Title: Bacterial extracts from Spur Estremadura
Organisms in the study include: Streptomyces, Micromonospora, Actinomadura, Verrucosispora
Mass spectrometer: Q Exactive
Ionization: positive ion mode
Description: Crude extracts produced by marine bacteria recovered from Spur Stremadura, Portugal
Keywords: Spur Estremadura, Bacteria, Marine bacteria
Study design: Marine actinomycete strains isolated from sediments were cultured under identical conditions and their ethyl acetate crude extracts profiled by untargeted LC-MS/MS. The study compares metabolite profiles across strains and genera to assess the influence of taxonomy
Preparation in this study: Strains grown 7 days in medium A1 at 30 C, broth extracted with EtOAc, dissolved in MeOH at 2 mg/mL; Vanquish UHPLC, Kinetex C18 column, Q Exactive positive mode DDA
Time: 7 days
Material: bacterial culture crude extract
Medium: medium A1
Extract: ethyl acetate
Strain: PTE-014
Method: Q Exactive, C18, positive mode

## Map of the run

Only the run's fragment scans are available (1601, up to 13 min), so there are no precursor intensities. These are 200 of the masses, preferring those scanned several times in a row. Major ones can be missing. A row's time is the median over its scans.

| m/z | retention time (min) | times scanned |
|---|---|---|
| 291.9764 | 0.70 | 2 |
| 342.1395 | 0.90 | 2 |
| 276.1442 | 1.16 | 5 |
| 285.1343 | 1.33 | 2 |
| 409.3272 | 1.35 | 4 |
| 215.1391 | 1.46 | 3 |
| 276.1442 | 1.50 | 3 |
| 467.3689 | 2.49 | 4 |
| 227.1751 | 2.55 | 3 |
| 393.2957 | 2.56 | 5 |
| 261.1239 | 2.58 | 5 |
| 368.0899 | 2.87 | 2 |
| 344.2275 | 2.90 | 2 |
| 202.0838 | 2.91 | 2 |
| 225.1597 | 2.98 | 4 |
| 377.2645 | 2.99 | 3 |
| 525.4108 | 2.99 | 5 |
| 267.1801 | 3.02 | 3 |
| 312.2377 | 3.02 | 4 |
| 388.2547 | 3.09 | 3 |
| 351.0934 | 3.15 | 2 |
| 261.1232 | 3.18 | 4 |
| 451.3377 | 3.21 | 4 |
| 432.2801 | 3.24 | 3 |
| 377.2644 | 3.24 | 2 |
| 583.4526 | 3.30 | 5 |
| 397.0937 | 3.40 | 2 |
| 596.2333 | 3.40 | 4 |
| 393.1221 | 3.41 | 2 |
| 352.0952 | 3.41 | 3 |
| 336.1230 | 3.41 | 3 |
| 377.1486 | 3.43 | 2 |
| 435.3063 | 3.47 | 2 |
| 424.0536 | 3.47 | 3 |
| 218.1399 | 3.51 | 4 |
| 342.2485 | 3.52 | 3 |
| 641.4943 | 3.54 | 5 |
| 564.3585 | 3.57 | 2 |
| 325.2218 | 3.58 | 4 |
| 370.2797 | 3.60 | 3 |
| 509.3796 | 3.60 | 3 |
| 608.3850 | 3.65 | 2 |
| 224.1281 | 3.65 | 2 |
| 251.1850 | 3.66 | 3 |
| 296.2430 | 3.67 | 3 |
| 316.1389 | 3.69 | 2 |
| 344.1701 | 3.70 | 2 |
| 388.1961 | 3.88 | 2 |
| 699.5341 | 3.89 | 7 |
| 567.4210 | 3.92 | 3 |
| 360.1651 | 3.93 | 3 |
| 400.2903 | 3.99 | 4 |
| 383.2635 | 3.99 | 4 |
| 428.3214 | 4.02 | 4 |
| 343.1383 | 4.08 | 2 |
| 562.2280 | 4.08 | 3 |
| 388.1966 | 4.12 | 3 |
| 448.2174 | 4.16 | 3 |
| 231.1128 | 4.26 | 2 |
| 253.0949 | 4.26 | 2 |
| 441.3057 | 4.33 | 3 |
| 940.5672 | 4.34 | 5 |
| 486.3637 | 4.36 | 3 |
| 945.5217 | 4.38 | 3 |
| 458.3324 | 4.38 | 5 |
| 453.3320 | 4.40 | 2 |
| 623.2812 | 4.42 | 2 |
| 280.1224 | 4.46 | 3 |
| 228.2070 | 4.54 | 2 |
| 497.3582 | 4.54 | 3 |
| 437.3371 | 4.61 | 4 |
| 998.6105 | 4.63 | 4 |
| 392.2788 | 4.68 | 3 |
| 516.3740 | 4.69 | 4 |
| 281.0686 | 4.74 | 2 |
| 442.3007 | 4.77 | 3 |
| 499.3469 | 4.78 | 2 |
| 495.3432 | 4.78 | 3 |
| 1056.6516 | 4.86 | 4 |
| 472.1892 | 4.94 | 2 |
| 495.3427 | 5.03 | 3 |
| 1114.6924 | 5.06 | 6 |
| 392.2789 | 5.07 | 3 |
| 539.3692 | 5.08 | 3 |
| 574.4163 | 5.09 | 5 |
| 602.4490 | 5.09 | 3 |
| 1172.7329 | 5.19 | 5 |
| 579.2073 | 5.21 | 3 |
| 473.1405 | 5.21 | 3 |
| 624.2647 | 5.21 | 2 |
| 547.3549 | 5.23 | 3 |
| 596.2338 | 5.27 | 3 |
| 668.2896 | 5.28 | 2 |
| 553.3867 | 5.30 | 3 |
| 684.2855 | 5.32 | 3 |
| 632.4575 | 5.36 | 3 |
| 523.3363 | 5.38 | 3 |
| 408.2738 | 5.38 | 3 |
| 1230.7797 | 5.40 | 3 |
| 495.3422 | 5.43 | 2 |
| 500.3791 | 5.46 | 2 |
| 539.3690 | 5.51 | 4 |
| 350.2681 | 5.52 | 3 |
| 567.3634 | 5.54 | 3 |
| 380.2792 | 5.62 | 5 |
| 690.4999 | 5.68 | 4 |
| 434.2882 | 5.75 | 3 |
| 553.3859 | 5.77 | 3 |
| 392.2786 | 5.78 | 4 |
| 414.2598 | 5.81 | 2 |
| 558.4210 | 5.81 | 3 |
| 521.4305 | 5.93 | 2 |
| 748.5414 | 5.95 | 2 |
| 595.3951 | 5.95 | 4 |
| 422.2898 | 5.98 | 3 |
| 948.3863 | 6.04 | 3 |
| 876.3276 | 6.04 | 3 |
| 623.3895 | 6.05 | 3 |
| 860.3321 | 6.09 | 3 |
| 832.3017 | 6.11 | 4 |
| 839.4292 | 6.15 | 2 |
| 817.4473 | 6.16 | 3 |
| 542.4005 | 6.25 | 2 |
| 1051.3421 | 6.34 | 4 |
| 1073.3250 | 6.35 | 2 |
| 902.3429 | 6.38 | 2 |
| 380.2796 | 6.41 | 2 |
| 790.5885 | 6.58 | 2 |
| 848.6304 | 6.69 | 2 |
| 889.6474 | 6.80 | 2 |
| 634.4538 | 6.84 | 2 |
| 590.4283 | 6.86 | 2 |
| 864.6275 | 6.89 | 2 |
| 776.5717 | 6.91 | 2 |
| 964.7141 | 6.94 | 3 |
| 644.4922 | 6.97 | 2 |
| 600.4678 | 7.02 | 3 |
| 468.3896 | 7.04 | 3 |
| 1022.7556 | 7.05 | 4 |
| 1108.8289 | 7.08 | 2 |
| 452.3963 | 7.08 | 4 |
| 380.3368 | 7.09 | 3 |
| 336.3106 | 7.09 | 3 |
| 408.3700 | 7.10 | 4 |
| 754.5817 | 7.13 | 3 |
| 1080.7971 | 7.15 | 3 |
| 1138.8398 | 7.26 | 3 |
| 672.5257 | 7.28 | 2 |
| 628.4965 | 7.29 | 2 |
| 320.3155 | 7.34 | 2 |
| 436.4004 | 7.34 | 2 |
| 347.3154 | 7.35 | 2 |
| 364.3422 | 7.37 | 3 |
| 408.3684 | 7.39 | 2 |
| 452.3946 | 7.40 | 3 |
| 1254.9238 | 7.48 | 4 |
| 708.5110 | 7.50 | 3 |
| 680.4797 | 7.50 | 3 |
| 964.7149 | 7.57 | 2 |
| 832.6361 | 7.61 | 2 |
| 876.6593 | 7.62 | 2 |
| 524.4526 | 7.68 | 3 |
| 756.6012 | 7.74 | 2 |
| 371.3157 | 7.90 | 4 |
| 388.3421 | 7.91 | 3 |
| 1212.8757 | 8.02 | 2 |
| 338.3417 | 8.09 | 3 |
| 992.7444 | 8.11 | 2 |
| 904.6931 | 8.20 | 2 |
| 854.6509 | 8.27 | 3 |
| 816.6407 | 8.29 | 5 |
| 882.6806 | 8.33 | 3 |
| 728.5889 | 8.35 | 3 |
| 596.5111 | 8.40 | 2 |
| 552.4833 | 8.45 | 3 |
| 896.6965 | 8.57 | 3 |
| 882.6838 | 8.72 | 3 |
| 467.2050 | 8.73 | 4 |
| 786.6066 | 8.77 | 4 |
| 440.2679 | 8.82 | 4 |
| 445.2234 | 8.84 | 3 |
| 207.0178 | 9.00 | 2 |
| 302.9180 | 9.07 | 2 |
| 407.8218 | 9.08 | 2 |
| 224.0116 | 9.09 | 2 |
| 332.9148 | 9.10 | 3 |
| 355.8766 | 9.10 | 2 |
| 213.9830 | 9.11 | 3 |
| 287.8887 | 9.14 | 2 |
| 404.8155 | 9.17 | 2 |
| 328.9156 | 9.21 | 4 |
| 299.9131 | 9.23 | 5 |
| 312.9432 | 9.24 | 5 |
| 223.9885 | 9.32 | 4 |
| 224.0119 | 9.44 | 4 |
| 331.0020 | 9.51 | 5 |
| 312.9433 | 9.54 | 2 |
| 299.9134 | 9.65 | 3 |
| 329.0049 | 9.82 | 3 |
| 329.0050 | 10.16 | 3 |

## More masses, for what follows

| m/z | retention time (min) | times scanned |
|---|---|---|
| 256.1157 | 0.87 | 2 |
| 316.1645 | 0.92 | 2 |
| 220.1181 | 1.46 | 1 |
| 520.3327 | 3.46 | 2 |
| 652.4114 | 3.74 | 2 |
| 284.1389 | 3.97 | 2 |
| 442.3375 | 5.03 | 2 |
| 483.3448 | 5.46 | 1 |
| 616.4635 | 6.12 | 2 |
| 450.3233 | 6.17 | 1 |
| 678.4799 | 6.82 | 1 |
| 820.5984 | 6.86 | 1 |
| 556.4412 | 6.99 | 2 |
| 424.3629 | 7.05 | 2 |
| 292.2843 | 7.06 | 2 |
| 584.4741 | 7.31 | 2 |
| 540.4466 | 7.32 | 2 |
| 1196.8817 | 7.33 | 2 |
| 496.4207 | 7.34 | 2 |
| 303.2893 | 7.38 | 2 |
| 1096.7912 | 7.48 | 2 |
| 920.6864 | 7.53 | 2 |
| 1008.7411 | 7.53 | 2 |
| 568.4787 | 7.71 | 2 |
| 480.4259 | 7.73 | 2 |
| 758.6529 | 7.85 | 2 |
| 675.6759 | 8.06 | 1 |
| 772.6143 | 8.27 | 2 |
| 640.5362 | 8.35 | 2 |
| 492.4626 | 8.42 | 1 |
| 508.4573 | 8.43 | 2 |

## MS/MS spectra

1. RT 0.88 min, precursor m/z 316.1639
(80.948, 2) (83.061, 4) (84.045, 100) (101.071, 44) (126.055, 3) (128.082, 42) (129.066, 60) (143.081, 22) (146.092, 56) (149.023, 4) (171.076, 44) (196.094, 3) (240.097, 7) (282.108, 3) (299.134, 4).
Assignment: [M+H]+ of C12H21N5O5; probably N2-Acetyl-glutaminyl-glutamamide, CC(=O)NC(CCC(N)=O)C(=O)NC(CCC(N)=O)C(N)=O or a near isomer.
Annotated peaks: 83.061 = C4H7N2+; 84.045 = C4H6NO+; 101.071 = C4H9N2O+; 128.082 = C5H10N3O+; 129.066 = C5H9N2O2+; 143.081 = C6H11N2O2+; 146.092 = C5H12N3O2+; 171.076 = C7H11N2O3+; 240.097 = C10H14N3O4+ (C2H8N2O lost)

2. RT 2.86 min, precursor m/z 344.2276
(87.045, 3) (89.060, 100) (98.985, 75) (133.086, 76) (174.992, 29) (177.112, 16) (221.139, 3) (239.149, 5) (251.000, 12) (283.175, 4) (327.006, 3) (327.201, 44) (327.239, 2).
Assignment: Best structure, with high confidence: heptaethylene glycol, OCCOCCOCCOCCOCCOCCOCCO (C14H30O8, [M+NH4]+).
Annotated peaks: 89.060 = C4H9O2+; 133.086 = C6H13O3+; 177.112 = C8H17O4+; 239.149 = C10H23O6+; 283.175 = C12H27O7+ (C2H7NO lost); 327.201 = C14H31O8+ (NH3 lost)
Possible structures for C14H30O8 [M+NH4]+ (probability): 94% heptaethylene glycol, OCCOCCOCCOCCOCCOCCOCCO; 6% other

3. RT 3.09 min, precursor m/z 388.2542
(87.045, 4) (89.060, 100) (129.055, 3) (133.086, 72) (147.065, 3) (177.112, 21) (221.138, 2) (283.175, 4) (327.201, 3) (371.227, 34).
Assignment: Best structure, with high confidence: Octaethylene glycol, OCCOCCOCCOCCOCCOCCOCCOCCO (C16H34O9, [M+NH4]+). Likely class: Organooxygen compounds.
Annotated peaks: 87.045 = C4H7O2+; 89.060 = C4H9O2+; 133.086 = C6H13O3+; 177.112 = C8H17O4+; 371.227 = C16H35O9+ (NH3 lost)
Possible structures for C16H34O9 [M+NH4]+ (probability): 91% Octaethylene glycol, OCCOCCOCCOCCOCCOCCOCCOCCO; 9% other

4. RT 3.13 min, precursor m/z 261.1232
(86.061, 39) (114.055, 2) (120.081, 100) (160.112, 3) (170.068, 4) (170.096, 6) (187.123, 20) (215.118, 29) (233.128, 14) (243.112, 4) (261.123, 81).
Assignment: Tentative: cyclo(-L-Phe-D-6-Hyp) (C14H16N2O3, [M+H]+), O=C1C(Cc2ccccc2)NC(=O)C2(O)CCCN12, or a close isomer.
Annotated peaks: 86.061 = C4H8NO+; 114.055 = C5H8NO2+; 120.081 = C8H10N+; 160.112 = C11H14N+; 170.096 = C12H12N+ (C2H5NO3 lost); 187.123 = C12H15N2+ (C2H2O3 lost); 215.118 = C13H15N2O+ (CH2O2 lost); 261.123 = C14H17N2O3+ precursor

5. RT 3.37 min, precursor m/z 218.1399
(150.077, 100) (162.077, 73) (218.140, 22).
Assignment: Tentatively 9-methyl-N-(3-methylbut-2-enyl)purin-6-amine, CC(C)=CCNc1ncnc2c1ncn2C (C11H15N5, [M+H]+).
Annotated peaks: 150.077 = C6H8N5+ (C5H8 lost); 162.077 = C7H8N5+ (C4H8 lost); 218.140 = C11H16N5+ precursor
Possible structures for C11H15N5 [M+H]+ (probability): 51% 9-methyl-N-(3-methylbut-2-enyl)purin-6-amine, CC(C)=CCNc1ncnc2c1ncn2C; 7% CC(C)=CCNc1ncnc2c1cnn2C; 7% 7-methyl-N-(3-methylbut-2-enyl)purin-6-amine, CC(C)=CCNc1ncnc2ncn(C)c12; 35% other

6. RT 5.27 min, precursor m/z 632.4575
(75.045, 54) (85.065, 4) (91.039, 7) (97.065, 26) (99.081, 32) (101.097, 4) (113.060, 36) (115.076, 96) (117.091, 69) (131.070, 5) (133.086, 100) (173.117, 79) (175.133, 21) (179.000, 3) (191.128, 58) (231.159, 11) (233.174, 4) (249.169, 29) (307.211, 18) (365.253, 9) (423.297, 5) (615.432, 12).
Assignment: [M+NH4]+ of C30H62O12; a weak lead is CC(O)COC(C)COC(C)COC(COCC(C)OCC(C)OC(C)CO)COCC(C)OCC(C)OC(C)CO or something close to it.
Annotated peaks: 75.045 = C3H7O2+; 91.039 = C3H7O3+; 97.065 = C6H9O+; 99.081 = C6H11O+; 101.097 = C6H13O+; 113.060 = C6H9O2+; 115.076 = C6H11O2+; 117.091 = C6H13O2+; 131.070 = C6H11O3+; 133.086 = C6H13O3+; 173.117 = C9H17O3+; 175.133 = C9H19O3+; 191.128 = C9H19O4+; 231.159 = C12H23O4+; 233.174 = C12H25O4+; 249.169 = C12H25O5+; 307.211 = C15H31O6+; 615.432 = C30H63O12+ (NH3 lost)

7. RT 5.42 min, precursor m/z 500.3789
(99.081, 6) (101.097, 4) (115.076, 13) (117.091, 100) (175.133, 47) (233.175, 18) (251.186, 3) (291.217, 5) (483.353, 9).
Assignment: Likely PPG (8), CC(O)COC(C)COC(C)COC(C)COC(C)COC(C)COC(C)COC(C)CO (C24H50O9, [M+NH4]+).
Annotated peaks: 99.081 = C6H11O+; 101.097 = C6H13O+; 115.076 = C6H11O2+; 117.091 = C6H13O2+; 175.133 = C9H19O3+; 233.175 = C12H25O4+; 483.353 = C24H51O9+ (NH3 lost)
Possible structures for C24H50O9 [M+NH4]+ (probability): 77% PPG (8), CC(O)COC(C)COC(C)COC(C)COC(C)COC(C)COC(C)COC(C)CO; 5% OCCCOCCCOCCCOCCCOCCCOCCCOCCCOCCCO; 4% CC(O)COC(C)COC(C)COC(C)COCC(C)OCC(C)OCC(C)OCC(C)O; 14% other

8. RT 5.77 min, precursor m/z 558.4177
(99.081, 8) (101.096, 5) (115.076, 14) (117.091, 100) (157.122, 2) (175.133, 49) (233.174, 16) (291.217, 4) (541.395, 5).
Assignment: Tentatively PPG (9), CC(O)COC(C)COC(C)COC(C)COC(C)COC(C)COC(C)COC(C)COC(C)CO (C27H56O10, [M+NH4]+). Likely class: Organooxygen compounds.
Annotated peaks: 99.081 = C6H11O+; 101.096 = C6H13O+; 115.076 = C6H11O2+; 117.091 = C6H13O2+; 175.133 = C9H19O3+; 233.174 = C12H25O4+; 291.217 = C15H31O5+; 541.395 = C27H57O10+ (NH3 lost)
Possible structures for C27H56O10 [M+NH4]+ (probability): 67% PPG (9), CC(O)COC(C)COC(C)COC(C)COC(C)COC(C)COC(C)COC(C)COC(C)CO; 33% other

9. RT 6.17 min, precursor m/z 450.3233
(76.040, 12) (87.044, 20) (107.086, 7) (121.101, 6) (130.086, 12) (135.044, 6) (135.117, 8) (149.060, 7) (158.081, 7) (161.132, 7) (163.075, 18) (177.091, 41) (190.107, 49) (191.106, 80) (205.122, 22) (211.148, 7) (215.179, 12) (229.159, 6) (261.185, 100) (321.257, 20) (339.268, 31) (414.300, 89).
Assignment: [M+H]+ of C26H43NO5; a weak lead is glycodeoxycholic acid, CC(CCC(=O)NCC(=O)O)C1CCC2C3CCC4CC(O)CCC4(C)C3CC(O)C12C or something close to it.
Annotated peaks: 76.040 = C2H6NO2+; 87.044 = C4H7O2+; 107.086 = C8H11+; 121.101 = C9H13+; 130.086 = C6H12NO2+; 135.044 = C8H7O2+; 135.117 = C10H15+; 149.060 = C9H9O2+; 158.081 = C7H12NO3+; 161.132 = C12H17+; 163.075 = C10H11O2+; 177.091 = C11H13O2+; 190.107 = C8H16NO4+; 191.106 = C12H15O2+; 205.122 = C13H17O2+; 211.148 = C16H19+; 215.179 = C16H23+; 229.159 = C16H21O+; 261.185 = C17H25O2+; 321.257 = C24H33+; 339.268 = C24H35O+; 414.300 = C26H40NO3+ (2 H2O lost)

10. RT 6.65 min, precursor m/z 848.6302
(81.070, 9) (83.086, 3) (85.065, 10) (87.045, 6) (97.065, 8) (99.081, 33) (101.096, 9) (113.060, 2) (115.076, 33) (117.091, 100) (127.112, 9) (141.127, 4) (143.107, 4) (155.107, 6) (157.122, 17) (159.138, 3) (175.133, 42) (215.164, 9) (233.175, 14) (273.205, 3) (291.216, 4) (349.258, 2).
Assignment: Tentatively CC(O)COC(C)COC(C)COC(C)COC(C)COC(C)COC(C)COC(C)COC(C)COC(C)COC(C)COC(C)COC(C)COC(C)CO (C42H86O15, [M+NH4]+). Likely class: Organooxygen compounds.
Annotated peaks: 81.070 = C6H9+; 85.065 = C5H9O+; 87.045 = C4H7O2+; 97.065 = C6H9O+; 99.081 = C6H11O+; 101.096 = C6H13O+; 115.076 = C6H11O2+; 117.091 = C6H13O2+; 127.112 = C8H15O+; 155.107 = C9H15O2+; 157.122 = C9H17O2+; 175.133 = C9H19O3+; 215.164 = C12H23O3+; 233.175 = C12H25O4+; 291.216 = C15H31O5+
Possible structures for C42H86O15 [M+NH4]+ (probability): 54% CC(O)COC(C)COC(C)COC(C)COC(C)COC(C)COC(C)COC(C)COC(C)COC(C)COC(C)COC(C)COC(C)COC(C)CO; 8% OCCCOCCCOCCCOCCCOCCCOCCCOCCCOCCCOCCCOCCCOCCCOCCCOCCCOCCCO; 38% other

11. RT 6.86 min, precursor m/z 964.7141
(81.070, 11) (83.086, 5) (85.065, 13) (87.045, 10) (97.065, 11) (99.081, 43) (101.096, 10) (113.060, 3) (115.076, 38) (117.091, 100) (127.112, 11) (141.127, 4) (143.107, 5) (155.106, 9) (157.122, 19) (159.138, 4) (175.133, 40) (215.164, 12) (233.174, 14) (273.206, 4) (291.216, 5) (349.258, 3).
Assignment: Likely CC(O)COC(C)COC(C)COC(C)COC(C)COC(C)COC(C)COC(C)COC(C)COC(C)COC(C)COC(C)COC(C)COC(C)COC(C)COC(C)CO (C48H98O17, [M+NH4]+).
Annotated peaks: 81.070 = C6H9+; 83.086 = C6H11+; 85.065 = C5H9O+; 87.045 = C4H7O2+; 97.065 = C6H9O+; 99.081 = C6H11O+; 101.096 = C6H13O+; 115.076 = C6H11O2+; 117.091 = C6H13O2+; 127.112 = C8H15O+; 141.127 = C9H17O+; 143.107 = C8H15O2+; 155.106 = C9H15O2+; 157.122 = C9H17O2+; 159.138 = C9H19O2+; 175.133 = C9H19O3+; 215.164 = C12H23O3+; 233.174 = C12H25O4+; 273.206 = C15H29O4+; 291.216 = C15H31O5+
Possible structures for C48H98O17 [M+NH4]+ (probability): 71% CC(O)COC(C)COC(C)COC(C)COC(C)COC(C)COC(C)COC(C)COC(C)COC(C)COC(C)COC(C)COC(C)COC(C)COC(C)COC(C)CO; 9% OCCCOCCCOCCCOCCCOCCCOCCCOCCCOCCCOCCCOCCCOCCCOCCCOCCCOCCCOCCCOCCCO; 20% other

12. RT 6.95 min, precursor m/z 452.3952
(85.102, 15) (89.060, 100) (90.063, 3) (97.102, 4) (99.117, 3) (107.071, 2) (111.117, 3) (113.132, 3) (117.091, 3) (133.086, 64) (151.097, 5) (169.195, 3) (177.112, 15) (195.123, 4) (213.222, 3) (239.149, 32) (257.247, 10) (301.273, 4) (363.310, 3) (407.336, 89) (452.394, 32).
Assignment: [M+NH4]+ of C24H50O6; a weak lead is CCCCCCCCCCCCCCOCCOCCOCCOCCOCCO or something close to it.
Annotated peaks: 85.102 = C6H13+; 97.102 = C7H13+; 151.097 = C6H15O4+; 239.149 = C10H23O6+; 407.336 = C22H47O6+ (C2H7N lost); 452.394 = C24H54NO6+ precursor

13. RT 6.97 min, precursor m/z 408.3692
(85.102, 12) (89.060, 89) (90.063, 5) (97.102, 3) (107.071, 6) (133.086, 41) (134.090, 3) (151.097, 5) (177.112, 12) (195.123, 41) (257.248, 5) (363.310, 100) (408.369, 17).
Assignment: [M+NH4]+ of C22H46O5; a weak lead is 2-[2-[2-(2-tetradecoxyethoxy)ethoxy]ethoxy]ethanol, CCCCCCCCCCCCCCOCCOCCOCCOCCO or something close to it.
Annotated peaks: 85.102 = C6H13+; 107.071 = C4H11O3+; 151.097 = C6H15O4+; 195.123 = C8H19O5+; 363.310 = C20H43O5+ (C2H7N lost); 408.369 = C22H50NO5+ precursor

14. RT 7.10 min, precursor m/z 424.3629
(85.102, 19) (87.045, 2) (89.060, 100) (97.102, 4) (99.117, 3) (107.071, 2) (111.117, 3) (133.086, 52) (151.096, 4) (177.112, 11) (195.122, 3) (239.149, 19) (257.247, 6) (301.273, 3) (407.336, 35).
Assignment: [M+NH4]+ of C22H46O6; a weak lead is Laureth-5, CCCCCCCCCCCCOCCOCCOCCOCCOCCO or something close to it.
Annotated peaks: 85.102 = C6H13+; 151.096 = C6H15O4+; 239.149 = C10H23O6+; 407.336 = C22H47O6+ (NH3 lost)

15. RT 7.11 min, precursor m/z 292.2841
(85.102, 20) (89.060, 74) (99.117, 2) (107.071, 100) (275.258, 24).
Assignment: [M+NH4]+ of C16H34O3; a weak lead is 2-(2-dodecoxyethoxy)ethanol, CCCCCCCCCCCCOCCOCCO or something close to it.
Annotated peaks: 85.102 = C6H13+; 107.071 = C4H11O3+; 275.258 = C16H35O3+ (NH3 lost)

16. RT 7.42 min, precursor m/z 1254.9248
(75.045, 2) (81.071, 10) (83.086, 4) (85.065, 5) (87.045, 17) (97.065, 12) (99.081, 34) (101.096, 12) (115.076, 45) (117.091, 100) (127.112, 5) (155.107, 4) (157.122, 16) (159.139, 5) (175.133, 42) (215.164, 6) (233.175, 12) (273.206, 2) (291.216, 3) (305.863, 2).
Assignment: Likely CC(O)COC(C)COC(C)COC(C)COC(C)COC(C)COC(C)COC(C)COC(C)COC(C)COC(C)COC(C)COC(C)COC(C)COC(C)COC(C)COC(C)COC(C)COC(C)COC(C)COC(C)CO (C63H128O22, [M+NH4]+).
Annotated peaks: 81.071 = C6H9+; 83.086 = C6H11+; 85.065 = C5H9O+; 87.045 = C4H7O2+; 97.065 = C6H9O+; 99.081 = C6H11O+; 101.096 = C6H13O+; 115.076 = C6H11O2+; 117.091 = C6H13O2+; 127.112 = C8H15O+; 157.122 = C9H17O2+; 159.139 = C9H19O2+; 175.133 = C9H19O3+; 215.164 = C12H23O3+; 233.175 = C12H25O4+
Possible structures for C63H128O22 [M+NH4]+ (probability): 76% CC(O)COC(C)COC(C)COC(C)COC(C)COC(C)COC(C)COC(C)COC(C)COC(C)COC(C)COC(C)COC(C)COC(C)COC(C)COC(C)COC(C)COC(C)COC(C)COC(C)COC(C)CO; 24% other

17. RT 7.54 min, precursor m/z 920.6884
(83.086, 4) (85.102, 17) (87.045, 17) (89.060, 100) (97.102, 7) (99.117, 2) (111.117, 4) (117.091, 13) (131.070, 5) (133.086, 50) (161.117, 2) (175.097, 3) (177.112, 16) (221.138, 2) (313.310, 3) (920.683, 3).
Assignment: [M+NH4]+ of C46H94O16; a weak lead is CCCCCCCCCCCCCCCCOCCOCCOCCOCCOCCOCCOCCOCCOCCOCCOCCOCCOCCOCCOCCO or something close to it. Likely class: Organooxygen compounds.
Annotated peaks: 85.102 = C6H13+; 87.045 = C4H7O2+; 89.060 = C4H9O2+; 97.102 = C7H13+; 117.091 = C6H13O2+; 131.070 = C6H11O3+; 133.086 = C6H13O3+; 177.112 = C8H17O4+; 920.683 = C46H98NO16+ precursor
Possible structures for C46H94O16 [M+NH4]+ (probability): 37% CCCCCCCCCCCCCCCCOCCOCCOCCOCCOCCOCCOCCOCCOCCOCCOCCOCCOCCOCCOCCO; 63% other

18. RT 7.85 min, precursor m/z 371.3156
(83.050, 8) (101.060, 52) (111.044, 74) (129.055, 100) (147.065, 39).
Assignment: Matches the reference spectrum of Di(2-ethylhexyl) adipate. Formula C22H42O4, ion [M+H]+, structure CCCCC(CC)COC(=O)CCCCC(=O)OCC(CC)CCCC.
Annotated peaks: 83.050 = C5H7O+; 101.060 = C5H9O2+; 111.044 = C6H7O2+; 129.055 = C6H9O3+; 147.065 = C6H11O4+

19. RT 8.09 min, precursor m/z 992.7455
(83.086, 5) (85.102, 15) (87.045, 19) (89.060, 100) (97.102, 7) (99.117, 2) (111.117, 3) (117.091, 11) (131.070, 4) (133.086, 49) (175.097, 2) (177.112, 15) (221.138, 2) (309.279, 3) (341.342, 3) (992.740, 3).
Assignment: [M+NH4]+ of C50H102O17; a weak lead is CCCCCCCCCCCCCCCCCCOCCOCCOCCOCCOCCOCCOCCOCCOCCOCCOCCOCCOCCOCCOCCOCCO or something close to it.
Annotated peaks: 83.086 = C6H11+; 85.102 = C6H13+; 87.045 = C4H7O2+; 89.060 = C4H9O2+; 97.102 = C7H13+; 117.091 = C6H13O2+; 131.070 = C6H11O3+; 133.086 = C6H13O3+; 177.112 = C8H17O4+; 992.740 = C50H106NO17+ precursor

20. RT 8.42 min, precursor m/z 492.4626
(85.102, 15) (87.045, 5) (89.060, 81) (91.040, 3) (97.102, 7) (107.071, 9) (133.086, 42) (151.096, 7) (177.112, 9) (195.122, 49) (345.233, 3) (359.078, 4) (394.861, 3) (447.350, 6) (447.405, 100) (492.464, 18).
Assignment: [M+NH4]+ of C28H58O5; a weak lead is 2-[2-[2-(2-icosoxyethoxy)ethoxy]ethoxy]ethanol, CCCCCCCCCCCCCCCCCCCCOCCOCCOCCOCCO or something close to it.
Annotated peaks: 85.102 = C6H13+; 87.045 = C4H7O2+; 97.102 = C7H13+; 107.071 = C4H11O3+; 151.096 = C6H15O4+; 195.122 = C8H19O5+; 447.405 = C26H55O5+ (C2H7N lost); 492.464 = C28H62NO5+ precursor

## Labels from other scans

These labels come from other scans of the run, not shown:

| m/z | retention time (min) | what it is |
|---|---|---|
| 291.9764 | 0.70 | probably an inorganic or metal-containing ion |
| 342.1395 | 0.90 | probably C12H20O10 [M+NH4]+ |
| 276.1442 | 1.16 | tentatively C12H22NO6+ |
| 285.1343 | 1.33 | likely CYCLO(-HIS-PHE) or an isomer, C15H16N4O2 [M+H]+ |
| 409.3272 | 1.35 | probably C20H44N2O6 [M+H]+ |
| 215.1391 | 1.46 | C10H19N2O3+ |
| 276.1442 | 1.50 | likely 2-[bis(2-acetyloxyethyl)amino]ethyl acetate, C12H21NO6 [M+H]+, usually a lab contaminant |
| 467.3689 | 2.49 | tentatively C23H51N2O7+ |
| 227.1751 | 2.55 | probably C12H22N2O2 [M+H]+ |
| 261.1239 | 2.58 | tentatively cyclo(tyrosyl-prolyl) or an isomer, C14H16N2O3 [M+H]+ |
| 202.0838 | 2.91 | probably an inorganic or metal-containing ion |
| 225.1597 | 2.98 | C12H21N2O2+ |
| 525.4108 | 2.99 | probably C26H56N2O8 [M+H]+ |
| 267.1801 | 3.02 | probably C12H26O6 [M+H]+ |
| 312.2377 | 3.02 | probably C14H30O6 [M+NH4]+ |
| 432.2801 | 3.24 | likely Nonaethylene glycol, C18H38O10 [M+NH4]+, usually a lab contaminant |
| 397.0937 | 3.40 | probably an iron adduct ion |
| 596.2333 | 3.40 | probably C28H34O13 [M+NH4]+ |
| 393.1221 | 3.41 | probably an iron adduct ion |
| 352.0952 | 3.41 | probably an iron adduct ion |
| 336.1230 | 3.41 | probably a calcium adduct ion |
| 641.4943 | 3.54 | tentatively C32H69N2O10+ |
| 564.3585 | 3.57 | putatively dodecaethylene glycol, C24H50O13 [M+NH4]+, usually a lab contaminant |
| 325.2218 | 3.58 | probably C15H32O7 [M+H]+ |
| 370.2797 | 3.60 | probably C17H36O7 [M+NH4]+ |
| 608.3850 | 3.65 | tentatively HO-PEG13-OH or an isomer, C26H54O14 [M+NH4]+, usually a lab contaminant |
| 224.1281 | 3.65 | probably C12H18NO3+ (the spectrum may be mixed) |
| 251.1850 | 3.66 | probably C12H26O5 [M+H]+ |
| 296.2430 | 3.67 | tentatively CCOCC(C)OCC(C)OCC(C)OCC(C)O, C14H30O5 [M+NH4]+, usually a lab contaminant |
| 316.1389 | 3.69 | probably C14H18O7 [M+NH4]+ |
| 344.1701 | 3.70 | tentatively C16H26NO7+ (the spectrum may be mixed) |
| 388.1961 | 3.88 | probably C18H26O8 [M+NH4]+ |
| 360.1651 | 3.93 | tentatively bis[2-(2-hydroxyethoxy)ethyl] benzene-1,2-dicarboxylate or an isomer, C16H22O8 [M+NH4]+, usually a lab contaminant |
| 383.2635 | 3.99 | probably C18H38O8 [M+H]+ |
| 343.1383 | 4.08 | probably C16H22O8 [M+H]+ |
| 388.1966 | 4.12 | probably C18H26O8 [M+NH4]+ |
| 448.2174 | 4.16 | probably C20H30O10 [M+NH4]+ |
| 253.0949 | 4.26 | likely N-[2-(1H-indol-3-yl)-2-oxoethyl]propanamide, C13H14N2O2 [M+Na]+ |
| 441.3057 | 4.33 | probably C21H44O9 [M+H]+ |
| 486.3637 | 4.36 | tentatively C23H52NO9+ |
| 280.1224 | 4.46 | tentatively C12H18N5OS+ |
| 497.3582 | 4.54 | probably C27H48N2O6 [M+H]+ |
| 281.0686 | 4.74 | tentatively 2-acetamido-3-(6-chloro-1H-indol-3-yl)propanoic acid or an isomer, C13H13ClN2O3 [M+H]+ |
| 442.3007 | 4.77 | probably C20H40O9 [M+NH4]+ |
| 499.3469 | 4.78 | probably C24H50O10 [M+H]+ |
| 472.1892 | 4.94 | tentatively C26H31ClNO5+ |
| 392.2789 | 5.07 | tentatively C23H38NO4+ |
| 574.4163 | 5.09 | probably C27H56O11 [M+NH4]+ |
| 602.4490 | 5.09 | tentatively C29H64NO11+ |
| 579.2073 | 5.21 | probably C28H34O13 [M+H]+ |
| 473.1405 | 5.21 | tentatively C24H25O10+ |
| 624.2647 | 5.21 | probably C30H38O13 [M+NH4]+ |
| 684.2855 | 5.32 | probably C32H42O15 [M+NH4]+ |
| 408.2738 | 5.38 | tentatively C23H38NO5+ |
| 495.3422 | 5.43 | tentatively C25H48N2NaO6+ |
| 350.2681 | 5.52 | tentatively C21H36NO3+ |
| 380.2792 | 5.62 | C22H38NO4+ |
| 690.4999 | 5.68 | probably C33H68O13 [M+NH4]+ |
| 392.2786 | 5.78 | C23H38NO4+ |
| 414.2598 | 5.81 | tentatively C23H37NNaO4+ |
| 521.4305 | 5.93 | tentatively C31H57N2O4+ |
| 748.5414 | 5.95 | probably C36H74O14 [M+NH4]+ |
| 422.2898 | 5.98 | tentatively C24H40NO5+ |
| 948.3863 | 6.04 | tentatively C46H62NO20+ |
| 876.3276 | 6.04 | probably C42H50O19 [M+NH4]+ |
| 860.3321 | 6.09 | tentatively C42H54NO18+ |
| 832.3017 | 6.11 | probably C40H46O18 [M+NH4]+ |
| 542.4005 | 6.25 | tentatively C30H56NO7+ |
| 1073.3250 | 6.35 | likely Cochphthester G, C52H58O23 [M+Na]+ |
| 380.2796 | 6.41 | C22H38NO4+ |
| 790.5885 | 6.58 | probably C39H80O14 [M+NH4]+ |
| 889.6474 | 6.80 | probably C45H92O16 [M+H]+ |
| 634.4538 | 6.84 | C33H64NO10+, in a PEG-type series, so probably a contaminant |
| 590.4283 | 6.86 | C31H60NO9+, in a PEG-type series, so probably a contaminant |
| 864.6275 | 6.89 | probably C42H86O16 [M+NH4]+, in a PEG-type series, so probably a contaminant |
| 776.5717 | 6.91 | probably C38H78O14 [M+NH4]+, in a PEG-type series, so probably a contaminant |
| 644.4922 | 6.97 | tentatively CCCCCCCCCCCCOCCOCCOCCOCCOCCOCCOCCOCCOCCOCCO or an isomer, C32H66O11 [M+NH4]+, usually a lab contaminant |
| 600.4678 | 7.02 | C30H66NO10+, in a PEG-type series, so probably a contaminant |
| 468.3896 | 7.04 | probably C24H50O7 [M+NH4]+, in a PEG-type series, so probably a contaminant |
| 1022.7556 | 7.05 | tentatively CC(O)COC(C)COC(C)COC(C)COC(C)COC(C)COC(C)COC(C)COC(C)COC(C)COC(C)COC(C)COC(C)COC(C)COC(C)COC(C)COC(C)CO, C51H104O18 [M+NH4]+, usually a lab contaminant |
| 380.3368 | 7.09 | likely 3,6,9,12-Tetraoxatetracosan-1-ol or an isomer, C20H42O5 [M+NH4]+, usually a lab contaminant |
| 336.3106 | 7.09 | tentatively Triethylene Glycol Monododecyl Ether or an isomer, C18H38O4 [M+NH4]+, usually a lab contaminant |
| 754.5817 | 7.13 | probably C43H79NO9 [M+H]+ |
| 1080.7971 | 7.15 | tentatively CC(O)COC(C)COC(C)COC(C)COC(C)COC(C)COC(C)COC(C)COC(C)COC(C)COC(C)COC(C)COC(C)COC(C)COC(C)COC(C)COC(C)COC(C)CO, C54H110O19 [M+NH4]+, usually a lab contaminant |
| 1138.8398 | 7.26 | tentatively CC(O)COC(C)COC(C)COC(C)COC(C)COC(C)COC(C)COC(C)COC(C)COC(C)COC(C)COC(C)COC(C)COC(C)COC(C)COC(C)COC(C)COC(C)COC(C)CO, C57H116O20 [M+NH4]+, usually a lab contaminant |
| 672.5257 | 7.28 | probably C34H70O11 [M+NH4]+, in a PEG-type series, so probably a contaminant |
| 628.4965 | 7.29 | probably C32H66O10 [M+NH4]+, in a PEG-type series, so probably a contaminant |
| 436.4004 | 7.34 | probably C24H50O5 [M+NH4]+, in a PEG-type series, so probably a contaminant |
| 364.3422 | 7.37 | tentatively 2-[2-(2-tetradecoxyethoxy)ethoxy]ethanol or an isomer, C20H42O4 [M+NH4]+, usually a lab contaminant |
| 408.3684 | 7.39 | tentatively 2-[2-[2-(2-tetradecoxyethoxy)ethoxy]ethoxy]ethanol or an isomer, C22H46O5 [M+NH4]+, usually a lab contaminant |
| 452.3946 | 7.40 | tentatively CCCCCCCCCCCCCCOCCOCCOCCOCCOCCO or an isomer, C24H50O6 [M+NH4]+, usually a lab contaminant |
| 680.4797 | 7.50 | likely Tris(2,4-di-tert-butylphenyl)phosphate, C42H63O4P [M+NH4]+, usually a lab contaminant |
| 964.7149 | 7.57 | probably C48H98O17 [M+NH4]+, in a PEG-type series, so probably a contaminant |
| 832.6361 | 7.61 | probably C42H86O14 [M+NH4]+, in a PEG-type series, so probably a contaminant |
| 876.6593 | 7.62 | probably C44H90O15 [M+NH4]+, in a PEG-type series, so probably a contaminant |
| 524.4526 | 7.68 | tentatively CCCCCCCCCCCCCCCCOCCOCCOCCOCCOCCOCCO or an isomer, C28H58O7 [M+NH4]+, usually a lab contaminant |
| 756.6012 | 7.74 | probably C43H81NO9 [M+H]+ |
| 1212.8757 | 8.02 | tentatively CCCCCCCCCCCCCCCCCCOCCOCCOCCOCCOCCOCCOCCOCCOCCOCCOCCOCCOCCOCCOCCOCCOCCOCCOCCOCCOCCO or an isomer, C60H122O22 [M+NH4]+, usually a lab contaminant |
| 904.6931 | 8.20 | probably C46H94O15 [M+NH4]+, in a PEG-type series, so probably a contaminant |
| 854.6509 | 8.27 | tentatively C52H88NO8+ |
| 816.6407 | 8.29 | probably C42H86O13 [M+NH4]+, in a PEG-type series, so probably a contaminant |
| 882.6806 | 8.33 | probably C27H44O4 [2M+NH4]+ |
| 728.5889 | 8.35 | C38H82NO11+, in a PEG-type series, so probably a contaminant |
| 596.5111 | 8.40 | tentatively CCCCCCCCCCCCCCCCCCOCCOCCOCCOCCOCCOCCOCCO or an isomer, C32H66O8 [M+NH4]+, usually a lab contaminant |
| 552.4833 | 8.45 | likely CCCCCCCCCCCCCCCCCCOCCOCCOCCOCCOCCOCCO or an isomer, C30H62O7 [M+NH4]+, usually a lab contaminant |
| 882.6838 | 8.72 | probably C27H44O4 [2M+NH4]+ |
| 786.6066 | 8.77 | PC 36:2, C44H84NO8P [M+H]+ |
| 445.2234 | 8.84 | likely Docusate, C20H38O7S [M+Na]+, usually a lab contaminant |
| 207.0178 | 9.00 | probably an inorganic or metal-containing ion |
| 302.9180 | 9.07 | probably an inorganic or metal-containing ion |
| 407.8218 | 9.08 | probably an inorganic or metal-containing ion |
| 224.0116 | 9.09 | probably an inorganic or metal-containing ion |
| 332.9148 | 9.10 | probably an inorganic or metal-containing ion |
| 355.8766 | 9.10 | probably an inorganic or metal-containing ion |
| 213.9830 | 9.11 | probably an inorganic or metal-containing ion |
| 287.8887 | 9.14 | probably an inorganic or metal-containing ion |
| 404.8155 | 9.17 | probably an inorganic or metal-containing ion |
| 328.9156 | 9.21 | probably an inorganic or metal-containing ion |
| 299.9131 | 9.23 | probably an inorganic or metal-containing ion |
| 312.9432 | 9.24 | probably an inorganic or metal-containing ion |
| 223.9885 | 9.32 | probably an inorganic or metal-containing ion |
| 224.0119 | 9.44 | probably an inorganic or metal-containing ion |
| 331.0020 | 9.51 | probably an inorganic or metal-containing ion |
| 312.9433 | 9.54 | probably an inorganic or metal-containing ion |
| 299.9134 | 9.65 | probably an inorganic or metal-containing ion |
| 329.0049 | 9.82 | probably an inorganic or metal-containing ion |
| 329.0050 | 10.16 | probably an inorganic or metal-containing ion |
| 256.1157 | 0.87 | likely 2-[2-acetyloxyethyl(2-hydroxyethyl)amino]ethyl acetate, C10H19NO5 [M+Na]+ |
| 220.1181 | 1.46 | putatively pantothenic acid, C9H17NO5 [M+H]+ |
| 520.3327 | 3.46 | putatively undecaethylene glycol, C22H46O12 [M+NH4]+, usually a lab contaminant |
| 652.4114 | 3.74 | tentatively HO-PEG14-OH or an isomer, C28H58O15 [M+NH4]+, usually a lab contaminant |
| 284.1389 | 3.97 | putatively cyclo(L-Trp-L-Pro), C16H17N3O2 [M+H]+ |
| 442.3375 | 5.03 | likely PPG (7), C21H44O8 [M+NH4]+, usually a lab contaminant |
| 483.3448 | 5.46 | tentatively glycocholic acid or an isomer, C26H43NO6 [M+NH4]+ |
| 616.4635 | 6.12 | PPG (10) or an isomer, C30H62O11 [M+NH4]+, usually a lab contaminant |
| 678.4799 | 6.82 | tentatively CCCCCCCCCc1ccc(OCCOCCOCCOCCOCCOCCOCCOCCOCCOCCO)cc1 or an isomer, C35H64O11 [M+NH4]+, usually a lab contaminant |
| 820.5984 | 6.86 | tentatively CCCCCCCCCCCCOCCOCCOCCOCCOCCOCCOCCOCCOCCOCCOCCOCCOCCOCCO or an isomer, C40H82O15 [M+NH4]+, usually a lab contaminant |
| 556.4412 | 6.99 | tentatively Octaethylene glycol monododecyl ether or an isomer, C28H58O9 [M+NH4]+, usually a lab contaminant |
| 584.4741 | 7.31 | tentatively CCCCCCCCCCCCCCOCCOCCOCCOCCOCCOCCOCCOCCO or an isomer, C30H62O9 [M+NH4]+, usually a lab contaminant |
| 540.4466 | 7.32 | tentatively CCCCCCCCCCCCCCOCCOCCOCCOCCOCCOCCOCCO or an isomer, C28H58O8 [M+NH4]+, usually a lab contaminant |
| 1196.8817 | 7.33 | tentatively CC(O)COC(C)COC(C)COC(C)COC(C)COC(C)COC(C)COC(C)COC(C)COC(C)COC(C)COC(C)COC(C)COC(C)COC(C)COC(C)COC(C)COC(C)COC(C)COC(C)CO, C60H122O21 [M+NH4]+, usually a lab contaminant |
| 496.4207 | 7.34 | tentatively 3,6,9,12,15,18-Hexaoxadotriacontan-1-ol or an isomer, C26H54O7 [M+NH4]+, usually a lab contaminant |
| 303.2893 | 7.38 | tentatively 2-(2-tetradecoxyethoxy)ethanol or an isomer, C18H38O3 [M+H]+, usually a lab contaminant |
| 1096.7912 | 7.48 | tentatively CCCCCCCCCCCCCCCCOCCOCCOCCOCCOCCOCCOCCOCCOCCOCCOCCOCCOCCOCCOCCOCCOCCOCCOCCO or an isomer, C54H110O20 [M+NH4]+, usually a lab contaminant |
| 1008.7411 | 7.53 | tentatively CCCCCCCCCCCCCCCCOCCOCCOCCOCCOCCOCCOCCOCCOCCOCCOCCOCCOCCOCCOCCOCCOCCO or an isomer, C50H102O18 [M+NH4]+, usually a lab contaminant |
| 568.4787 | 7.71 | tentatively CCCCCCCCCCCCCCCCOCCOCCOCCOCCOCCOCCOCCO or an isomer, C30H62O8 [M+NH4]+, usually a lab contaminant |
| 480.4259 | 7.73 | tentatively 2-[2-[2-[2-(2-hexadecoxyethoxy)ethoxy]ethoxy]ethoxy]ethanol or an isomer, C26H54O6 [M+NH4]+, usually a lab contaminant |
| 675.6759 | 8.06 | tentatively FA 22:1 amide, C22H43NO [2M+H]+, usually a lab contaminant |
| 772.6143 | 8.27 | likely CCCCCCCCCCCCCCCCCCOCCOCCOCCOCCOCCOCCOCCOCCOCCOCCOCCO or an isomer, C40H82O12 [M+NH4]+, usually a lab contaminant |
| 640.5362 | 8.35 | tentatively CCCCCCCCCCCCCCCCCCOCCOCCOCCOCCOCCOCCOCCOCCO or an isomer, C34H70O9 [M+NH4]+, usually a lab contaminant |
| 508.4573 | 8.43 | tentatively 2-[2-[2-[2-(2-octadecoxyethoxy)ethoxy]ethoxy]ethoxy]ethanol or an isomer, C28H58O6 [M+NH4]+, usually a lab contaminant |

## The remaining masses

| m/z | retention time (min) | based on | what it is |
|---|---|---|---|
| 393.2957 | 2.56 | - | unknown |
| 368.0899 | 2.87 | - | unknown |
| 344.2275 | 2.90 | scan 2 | heptaethylene glycol, C14H30O8 [M+NH4]+, usually a lab contaminant |
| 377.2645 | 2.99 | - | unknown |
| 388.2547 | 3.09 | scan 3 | Octaethylene glycol, C16H34O9 [M+NH4]+, usually a lab contaminant |
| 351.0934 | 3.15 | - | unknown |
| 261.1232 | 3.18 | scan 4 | tentatively cyclo(-L-Phe-D-6-Hyp) or an isomer, C14H16N2O3 [M+H]+ |
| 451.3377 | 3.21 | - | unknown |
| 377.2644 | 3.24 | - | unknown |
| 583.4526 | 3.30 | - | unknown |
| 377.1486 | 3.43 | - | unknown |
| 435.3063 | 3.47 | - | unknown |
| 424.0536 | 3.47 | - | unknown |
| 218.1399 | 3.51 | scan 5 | tentatively 9-methyl-N-(3-methylbut-2-enyl)purin-6-amine, C11H15N5 [M+H]+ |
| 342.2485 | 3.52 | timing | probably [M+NH4]+ of the molecule that gives 325.2218 (C15H32O7) |
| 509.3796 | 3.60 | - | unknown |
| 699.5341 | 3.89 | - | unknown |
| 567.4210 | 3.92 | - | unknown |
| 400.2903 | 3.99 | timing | probably [M+NH4]+ of the molecule that gives 383.2635 (C18H38O8) |
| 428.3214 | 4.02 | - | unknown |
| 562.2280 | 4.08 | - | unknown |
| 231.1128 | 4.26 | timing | probably [M+H]+ of the molecule that gives 253.0949 (likely N-[2-(1H-indol-3-yl)-2-oxoethyl]propanamide) |
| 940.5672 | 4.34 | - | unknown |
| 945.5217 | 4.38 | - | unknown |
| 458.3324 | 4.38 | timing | probably [M+NH4]+ of the molecule that gives 441.3057 (C21H44O9) |
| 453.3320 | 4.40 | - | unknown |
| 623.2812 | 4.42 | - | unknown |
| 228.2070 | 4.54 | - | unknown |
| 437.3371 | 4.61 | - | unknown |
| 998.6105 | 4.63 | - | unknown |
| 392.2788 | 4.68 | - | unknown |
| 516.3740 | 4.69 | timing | probably [M+NH4]+ of the molecule that gives 499.3469 (C24H50O10) |
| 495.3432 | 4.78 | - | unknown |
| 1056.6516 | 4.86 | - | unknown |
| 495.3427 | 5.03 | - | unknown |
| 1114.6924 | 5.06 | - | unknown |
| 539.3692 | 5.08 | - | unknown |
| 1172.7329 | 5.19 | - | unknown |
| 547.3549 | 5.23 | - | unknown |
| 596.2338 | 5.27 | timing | probably [M+NH4]+ of the molecule that gives 579.2073 (C28H34O13) |
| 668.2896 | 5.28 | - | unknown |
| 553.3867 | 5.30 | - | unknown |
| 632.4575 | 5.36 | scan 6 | tentatively CC(O)COC(C)COC(C)COC(COCC(C)OCC(C)OC(C)CO)COCC(C)OCC(C)OC(C)CO or an isomer, C30H62O12 [M+NH4]+, usually a lab contaminant |
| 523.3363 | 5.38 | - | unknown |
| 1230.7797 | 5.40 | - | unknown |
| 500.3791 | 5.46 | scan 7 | likely PPG (8), C24H50O9 [M+NH4]+, usually a lab contaminant |
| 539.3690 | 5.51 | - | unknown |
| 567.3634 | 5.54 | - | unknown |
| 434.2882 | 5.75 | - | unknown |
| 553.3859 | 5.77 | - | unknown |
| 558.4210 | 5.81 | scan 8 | tentatively PPG (9), C27H56O10 [M+NH4]+, usually a lab contaminant |
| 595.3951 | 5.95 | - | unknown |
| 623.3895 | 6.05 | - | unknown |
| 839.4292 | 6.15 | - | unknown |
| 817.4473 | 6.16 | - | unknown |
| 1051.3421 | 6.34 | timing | probably [M+H]+ of the molecule that gives 1073.3250 (likely Cochphthester G) |
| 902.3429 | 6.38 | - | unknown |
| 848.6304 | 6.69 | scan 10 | tentatively CC(O)COC(C)COC(C)COC(C)COC(C)COC(C)COC(C)COC(C)COC(C)COC(C)COC(C)COC(C)COC(C)COC(C)CO, C42H86O15 [M+NH4]+, usually a lab contaminant |
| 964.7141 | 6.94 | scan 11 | likely CC(O)COC(C)COC(C)COC(C)COC(C)COC(C)COC(C)COC(C)COC(C)COC(C)COC(C)COC(C)COC(C)COC(C)COC(C)COC(C)CO, C48H98O17 [M+NH4]+, usually a lab contaminant |
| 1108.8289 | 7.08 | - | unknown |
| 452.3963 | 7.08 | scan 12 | tentatively CCCCCCCCCCCCCCOCCOCCOCCOCCOCCO or an isomer, C24H50O6 [M+NH4]+, usually a lab contaminant |
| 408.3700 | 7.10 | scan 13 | tentatively 2-[2-[2-(2-tetradecoxyethoxy)ethoxy]ethoxy]ethanol or an isomer, C22H46O5 [M+NH4]+, usually a lab contaminant |
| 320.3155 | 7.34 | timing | probably [M+NH4]+ of the molecule that gives 303.2893 (tentatively 2-(2-tetradecoxyethoxy)ethanol or an isomer), usually a lab contaminant |
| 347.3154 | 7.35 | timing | probably [M+H]+ of the molecule that gives 364.3422 (tentatively 2-[2-(2-tetradecoxyethoxy)ethoxy]ethanol or an isomer), usually a lab contaminant |
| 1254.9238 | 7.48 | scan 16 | likely CC(O)COC(C)COC(C)COC(C)COC(C)COC(C)COC(C)COC(C)COC(C)COC(C)COC(C)COC(C)COC(C)COC(C)COC(C)COC(C)COC(C)COC(C)COC(C)COC(C)COC(C)CO, C63H128O22 [M+NH4]+, usually a lab contaminant |
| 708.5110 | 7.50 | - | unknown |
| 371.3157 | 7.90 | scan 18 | putatively Di(2-ethylhexyl) adipate, C22H42O4 [M+H]+, usually a lab contaminant |
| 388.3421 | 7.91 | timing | probably [M+NH4]+ of the molecule that gives 371.3157 (putatively Di(2-ethylhexyl) adipate), usually a lab contaminant |
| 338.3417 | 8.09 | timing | probably [M+H]+ of the molecule that gives 675.6759 (tentatively FA 22:1 amide), usually a lab contaminant |
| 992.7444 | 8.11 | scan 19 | tentatively CCCCCCCCCCCCCCCCCCOCCOCCOCCOCCOCCOCCOCCOCCOCCOCCOCCOCCOCCOCCOCCOCCO or an isomer, C50H102O17 [M+NH4]+, usually a lab contaminant |
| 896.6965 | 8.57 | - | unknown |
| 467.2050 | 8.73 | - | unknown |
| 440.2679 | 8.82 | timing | probably [M+NH4]+ of the molecule that gives 445.2234 (likely Docusate), usually a lab contaminant |
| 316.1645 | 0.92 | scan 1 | likely N2-Acetyl-glutaminyl-glutamamide or an isomer, C12H21N5O5 [M+H]+ |
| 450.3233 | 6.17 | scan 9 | tentatively glycodeoxycholic acid or an isomer, C26H43NO5 [M+H]+ |
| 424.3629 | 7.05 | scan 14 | tentatively Laureth-5 or an isomer, C22H46O6 [M+NH4]+, usually a lab contaminant |
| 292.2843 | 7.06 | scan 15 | tentatively 2-(2-dodecoxyethoxy)ethanol or an isomer, C16H34O3 [M+NH4]+, usually a lab contaminant |
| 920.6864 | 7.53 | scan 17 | tentatively CCCCCCCCCCCCCCCCOCCOCCOCCOCCOCCOCCOCCOCCOCCOCCOCCOCCOCCOCCOCCO or an isomer, C46H94O16 [M+NH4]+, usually a lab contaminant |
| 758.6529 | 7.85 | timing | probably [2M+NH4]+ of the molecule that gives 371.3157 (putatively Di(2-ethylhexyl) adipate), usually a lab contaminant |
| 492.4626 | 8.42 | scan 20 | tentatively 2-[2-[2-(2-icosoxyethoxy)ethoxy]ethoxy]ethanol or an isomer, C28H58O5 [M+NH4]+, usually a lab contaminant |

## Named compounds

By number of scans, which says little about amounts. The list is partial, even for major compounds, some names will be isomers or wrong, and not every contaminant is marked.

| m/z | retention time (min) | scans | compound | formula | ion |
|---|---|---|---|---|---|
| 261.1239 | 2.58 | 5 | tentatively cyclo(tyrosyl-prolyl) or an isomer | C14H16N2O3 | [M+H]+ |
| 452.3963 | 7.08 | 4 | tentatively CCCCCCCCCCCCCCOCCOCCOCCOCCOCCO or an isomer, usually a lab contaminant | C24H50O6 | [M+NH4]+ |
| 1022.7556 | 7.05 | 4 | tentatively CC(O)COC(C)COC(C)COC(C)COC(C)COC(C)COC(C)COC(C)COC(C)COC(C)COC(C)COC(C)COC(C)COC(C)COC(C)COC(C)COC(C)CO, usually a lab contaminant | C51H104O18 | [M+NH4]+ |
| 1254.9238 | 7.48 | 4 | likely CC(O)COC(C)COC(C)COC(C)COC(C)COC(C)COC(C)COC(C)COC(C)COC(C)COC(C)COC(C)COC(C)COC(C)COC(C)COC(C)COC(C)COC(C)COC(C)COC(C)COC(C)CO, usually a lab contaminant | C63H128O22 | [M+NH4]+ |
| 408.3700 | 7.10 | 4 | tentatively 2-[2-[2-(2-tetradecoxyethoxy)ethoxy]ethoxy]ethanol or an isomer, usually a lab contaminant | C22H46O5 | [M+NH4]+ |
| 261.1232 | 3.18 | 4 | tentatively cyclo(-L-Phe-D-6-Hyp) or an isomer | C14H16N2O3 | [M+H]+ |
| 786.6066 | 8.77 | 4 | PC 36:2 | C44H84NO8P | [M+H]+ |
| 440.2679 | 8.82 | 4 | likely Docusate, usually a lab contaminant | C20H38O7S | probably [M+NH4]+ |
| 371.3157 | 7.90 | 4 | putatively Di(2-ethylhexyl) adipate, usually a lab contaminant | C22H42O4 | [M+H]+ |
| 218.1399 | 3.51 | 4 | tentatively 9-methyl-N-(3-methylbut-2-enyl)purin-6-amine | C11H15N5 | [M+H]+ |
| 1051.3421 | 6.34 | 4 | likely Cochphthester G | C52H58O23 | probably [M+H]+ |
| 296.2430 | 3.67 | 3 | tentatively CCOCC(C)OCC(C)OCC(C)OCC(C)O, usually a lab contaminant | C14H30O5 | [M+NH4]+ |
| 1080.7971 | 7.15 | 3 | tentatively CC(O)COC(C)COC(C)COC(C)COC(C)COC(C)COC(C)COC(C)COC(C)COC(C)COC(C)COC(C)COC(C)COC(C)COC(C)COC(C)COC(C)COC(C)CO, usually a lab contaminant | C54H110O19 | [M+NH4]+ |
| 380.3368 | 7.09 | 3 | likely 3,6,9,12-Tetraoxatetracosan-1-ol or an isomer, usually a lab contaminant | C20H42O5 | [M+NH4]+ |
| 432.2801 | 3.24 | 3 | likely Nonaethylene glycol, usually a lab contaminant | C18H38O10 | [M+NH4]+ |
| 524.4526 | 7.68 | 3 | tentatively CCCCCCCCCCCCCCCCOCCOCCOCCOCCOCCOCCO or an isomer, usually a lab contaminant | C28H58O7 | [M+NH4]+ |
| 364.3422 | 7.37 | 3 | tentatively 2-[2-(2-tetradecoxyethoxy)ethoxy]ethanol or an isomer, usually a lab contaminant | C20H42O4 | [M+NH4]+ |
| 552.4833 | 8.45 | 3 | likely CCCCCCCCCCCCCCCCCCOCCOCCOCCOCCOCCOCCO or an isomer, usually a lab contaminant | C30H62O7 | [M+NH4]+ |
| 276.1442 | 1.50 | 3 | likely 2-[bis(2-acetyloxyethyl)amino]ethyl acetate, usually a lab contaminant | C12H21NO6 | [M+H]+ |
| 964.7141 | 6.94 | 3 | likely CC(O)COC(C)COC(C)COC(C)COC(C)COC(C)COC(C)COC(C)COC(C)COC(C)COC(C)COC(C)COC(C)COC(C)COC(C)COC(C)CO, usually a lab contaminant | C48H98O17 | [M+NH4]+ |
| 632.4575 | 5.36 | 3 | tentatively CC(O)COC(C)COC(C)COC(COCC(C)OCC(C)OC(C)CO)COCC(C)OCC(C)OC(C)CO or an isomer, usually a lab contaminant | C30H62O12 | [M+NH4]+ |
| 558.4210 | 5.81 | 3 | tentatively PPG (9), usually a lab contaminant | C27H56O10 | [M+NH4]+ |
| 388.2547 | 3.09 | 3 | Octaethylene glycol, usually a lab contaminant | C16H34O9 | [M+NH4]+ |
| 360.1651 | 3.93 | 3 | tentatively bis[2-(2-hydroxyethoxy)ethyl] benzene-1,2-dicarboxylate or an isomer, usually a lab contaminant | C16H22O8 | [M+NH4]+ |
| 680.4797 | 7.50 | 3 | likely Tris(2,4-di-tert-butylphenyl)phosphate, usually a lab contaminant | C42H63O4P | [M+NH4]+ |
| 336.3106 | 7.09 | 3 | tentatively Triethylene Glycol Monododecyl Ether or an isomer, usually a lab contaminant | C18H38O4 | [M+NH4]+ |
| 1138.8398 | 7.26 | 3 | tentatively CC(O)COC(C)COC(C)COC(C)COC(C)COC(C)COC(C)COC(C)COC(C)COC(C)COC(C)COC(C)COC(C)COC(C)COC(C)COC(C)COC(C)COC(C)COC(C)CO, usually a lab contaminant | C57H116O20 | [M+NH4]+ |
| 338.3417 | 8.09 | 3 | tentatively FA 22:1 amide, usually a lab contaminant | C22H43NO | probably [M+H]+ |
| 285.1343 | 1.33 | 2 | likely CYCLO(-HIS-PHE) or an isomer | C15H16N4O2 | [M+H]+ |
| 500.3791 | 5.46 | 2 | likely PPG (8), usually a lab contaminant | C24H50O9 | [M+NH4]+ |
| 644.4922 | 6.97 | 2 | tentatively CCCCCCCCCCCCOCCOCCOCCOCCOCCOCCOCCOCCOCCOCCO or an isomer, usually a lab contaminant | C32H66O11 | [M+NH4]+ |
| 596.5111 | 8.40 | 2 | tentatively CCCCCCCCCCCCCCCCCCOCCOCCOCCOCCOCCOCCOCCO or an isomer, usually a lab contaminant | C32H66O8 | [M+NH4]+ |
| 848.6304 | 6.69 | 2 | tentatively CC(O)COC(C)COC(C)COC(C)COC(C)COC(C)COC(C)COC(C)COC(C)COC(C)COC(C)COC(C)COC(C)COC(C)CO, usually a lab contaminant | C42H86O15 | [M+NH4]+ |
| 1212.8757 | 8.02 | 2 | tentatively CCCCCCCCCCCCCCCCCCOCCOCCOCCOCCOCCOCCOCCOCCOCCOCCOCCOCCOCCOCCOCCOCCOCCOCCOCCOCCOCCO or an isomer, usually a lab contaminant | C60H122O22 | [M+NH4]+ |
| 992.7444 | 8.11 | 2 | tentatively CCCCCCCCCCCCCCCCCCOCCOCCOCCOCCOCCOCCOCCOCCOCCOCCOCCOCCOCCOCCOCCOCCO or an isomer, usually a lab contaminant | C50H102O17 | [M+NH4]+ |
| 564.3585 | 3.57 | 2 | putatively dodecaethylene glycol, usually a lab contaminant | C24H50O13 | [M+NH4]+ |
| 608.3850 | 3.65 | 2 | tentatively HO-PEG13-OH or an isomer, usually a lab contaminant | C26H54O14 | [M+NH4]+ |
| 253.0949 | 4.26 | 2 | likely N-[2-(1H-indol-3-yl)-2-oxoethyl]propanamide | C13H14N2O2 | [M+Na]+ |
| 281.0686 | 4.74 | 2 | tentatively 2-acetamido-3-(6-chloro-1H-indol-3-yl)propanoic acid or an isomer | C13H13ClN2O3 | [M+H]+ |
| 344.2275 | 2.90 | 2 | heptaethylene glycol, usually a lab contaminant | C14H30O8 | [M+NH4]+ |
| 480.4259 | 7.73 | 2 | tentatively 2-[2-[2-[2-(2-hexadecoxyethoxy)ethoxy]ethoxy]ethoxy]ethanol or an isomer, usually a lab contaminant | C26H54O6 | [M+NH4]+ |
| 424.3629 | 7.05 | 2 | tentatively Laureth-5 or an isomer, usually a lab contaminant | C22H46O6 | [M+NH4]+ |
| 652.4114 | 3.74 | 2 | tentatively HO-PEG14-OH or an isomer, usually a lab contaminant | C28H58O15 | [M+NH4]+ |
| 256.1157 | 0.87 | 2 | likely 2-[2-acetyloxyethyl(2-hydroxyethyl)amino]ethyl acetate | C10H19NO5 | [M+Na]+ |
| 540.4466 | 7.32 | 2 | tentatively CCCCCCCCCCCCCCOCCOCCOCCOCCOCCOCCOCCO or an isomer, usually a lab contaminant | C28H58O8 | [M+NH4]+ |
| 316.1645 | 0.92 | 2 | likely N2-Acetyl-glutaminyl-glutamamide or an isomer | C12H21N5O5 | [M+H]+ |
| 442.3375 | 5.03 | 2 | likely PPG (7), usually a lab contaminant | C21H44O8 | [M+NH4]+ |
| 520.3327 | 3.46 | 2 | putatively undecaethylene glycol, usually a lab contaminant | C22H46O12 | [M+NH4]+ |
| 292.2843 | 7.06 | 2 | tentatively 2-(2-dodecoxyethoxy)ethanol or an isomer, usually a lab contaminant | C16H34O3 | [M+NH4]+ |
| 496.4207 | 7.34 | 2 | tentatively 3,6,9,12,15,18-Hexaoxadotriacontan-1-ol or an isomer, usually a lab contaminant | C26H54O7 | [M+NH4]+ |
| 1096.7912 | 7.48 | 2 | tentatively CCCCCCCCCCCCCCCCOCCOCCOCCOCCOCCOCCOCCOCCOCCOCCOCCOCCOCCOCCOCCOCCOCCOCCOCCO or an isomer, usually a lab contaminant | C54H110O20 | [M+NH4]+ |
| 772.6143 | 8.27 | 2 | likely CCCCCCCCCCCCCCCCCCOCCOCCOCCOCCOCCOCCOCCOCCOCCOCCOCCO or an isomer, usually a lab contaminant | C40H82O12 | [M+NH4]+ |
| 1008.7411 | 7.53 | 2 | tentatively CCCCCCCCCCCCCCCCOCCOCCOCCOCCOCCOCCOCCOCCOCCOCCOCCOCCOCCOCCOCCOCCOCCO or an isomer, usually a lab contaminant | C50H102O18 | [M+NH4]+ |
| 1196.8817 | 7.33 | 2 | tentatively CC(O)COC(C)COC(C)COC(C)COC(C)COC(C)COC(C)COC(C)COC(C)COC(C)COC(C)COC(C)COC(C)COC(C)COC(C)COC(C)COC(C)COC(C)COC(C)COC(C)CO, usually a lab contaminant | C60H122O21 | [M+NH4]+ |
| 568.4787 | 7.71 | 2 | tentatively CCCCCCCCCCCCCCCCOCCOCCOCCOCCOCCOCCOCCO or an isomer, usually a lab contaminant | C30H62O8 | [M+NH4]+ |
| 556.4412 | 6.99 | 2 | tentatively Octaethylene glycol monododecyl ether or an isomer, usually a lab contaminant | C28H58O9 | [M+NH4]+ |
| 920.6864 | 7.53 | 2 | tentatively CCCCCCCCCCCCCCCCOCCOCCOCCOCCOCCOCCOCCOCCOCCOCCOCCOCCOCCOCCOCCO or an isomer, usually a lab contaminant | C46H94O16 | [M+NH4]+ |
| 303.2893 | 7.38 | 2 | tentatively 2-(2-tetradecoxyethoxy)ethanol or an isomer, usually a lab contaminant | C18H38O3 | [M+H]+ |
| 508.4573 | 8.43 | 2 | tentatively 2-[2-[2-[2-(2-octadecoxyethoxy)ethoxy]ethoxy]ethoxy]ethanol or an isomer, usually a lab contaminant | C28H58O6 | [M+NH4]+ |
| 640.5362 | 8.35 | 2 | tentatively CCCCCCCCCCCCCCCCCCOCCOCCOCCOCCOCCOCCOCCOCCO or an isomer, usually a lab contaminant | C34H70O9 | [M+NH4]+ |
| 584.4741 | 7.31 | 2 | tentatively CCCCCCCCCCCCCCOCCOCCOCCOCCOCCOCCOCCOCCO or an isomer, usually a lab contaminant | C30H62O9 | [M+NH4]+ |
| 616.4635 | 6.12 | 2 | PPG (10) or an isomer, usually a lab contaminant | C30H62O11 | [M+NH4]+ |
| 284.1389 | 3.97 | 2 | putatively cyclo(L-Trp-L-Pro) | C16H17N3O2 | [M+H]+ |
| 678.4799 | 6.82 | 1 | tentatively CCCCCCCCCc1ccc(OCCOCCOCCOCCOCCOCCOCCOCCOCCOCCO)cc1 or an isomer, usually a lab contaminant | C35H64O11 | [M+NH4]+ |
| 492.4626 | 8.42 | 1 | tentatively 2-[2-[2-(2-icosoxyethoxy)ethoxy]ethoxy]ethanol or an isomer, usually a lab contaminant | C28H58O5 | [M+NH4]+ |
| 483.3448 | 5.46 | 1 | tentatively glycocholic acid or an isomer | C26H43NO6 | [M+NH4]+ |
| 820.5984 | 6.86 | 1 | tentatively CCCCCCCCCCCCOCCOCCOCCOCCOCCOCCOCCOCCOCCOCCOCCOCCOCCOCCO or an isomer, usually a lab contaminant | C40H82O15 | [M+NH4]+ |
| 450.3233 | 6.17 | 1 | tentatively glycodeoxycholic acid or an isomer | C26H43NO5 | [M+H]+ |
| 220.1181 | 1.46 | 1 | putatively pantothenic acid | C9H17NO5 | [M+H]+ |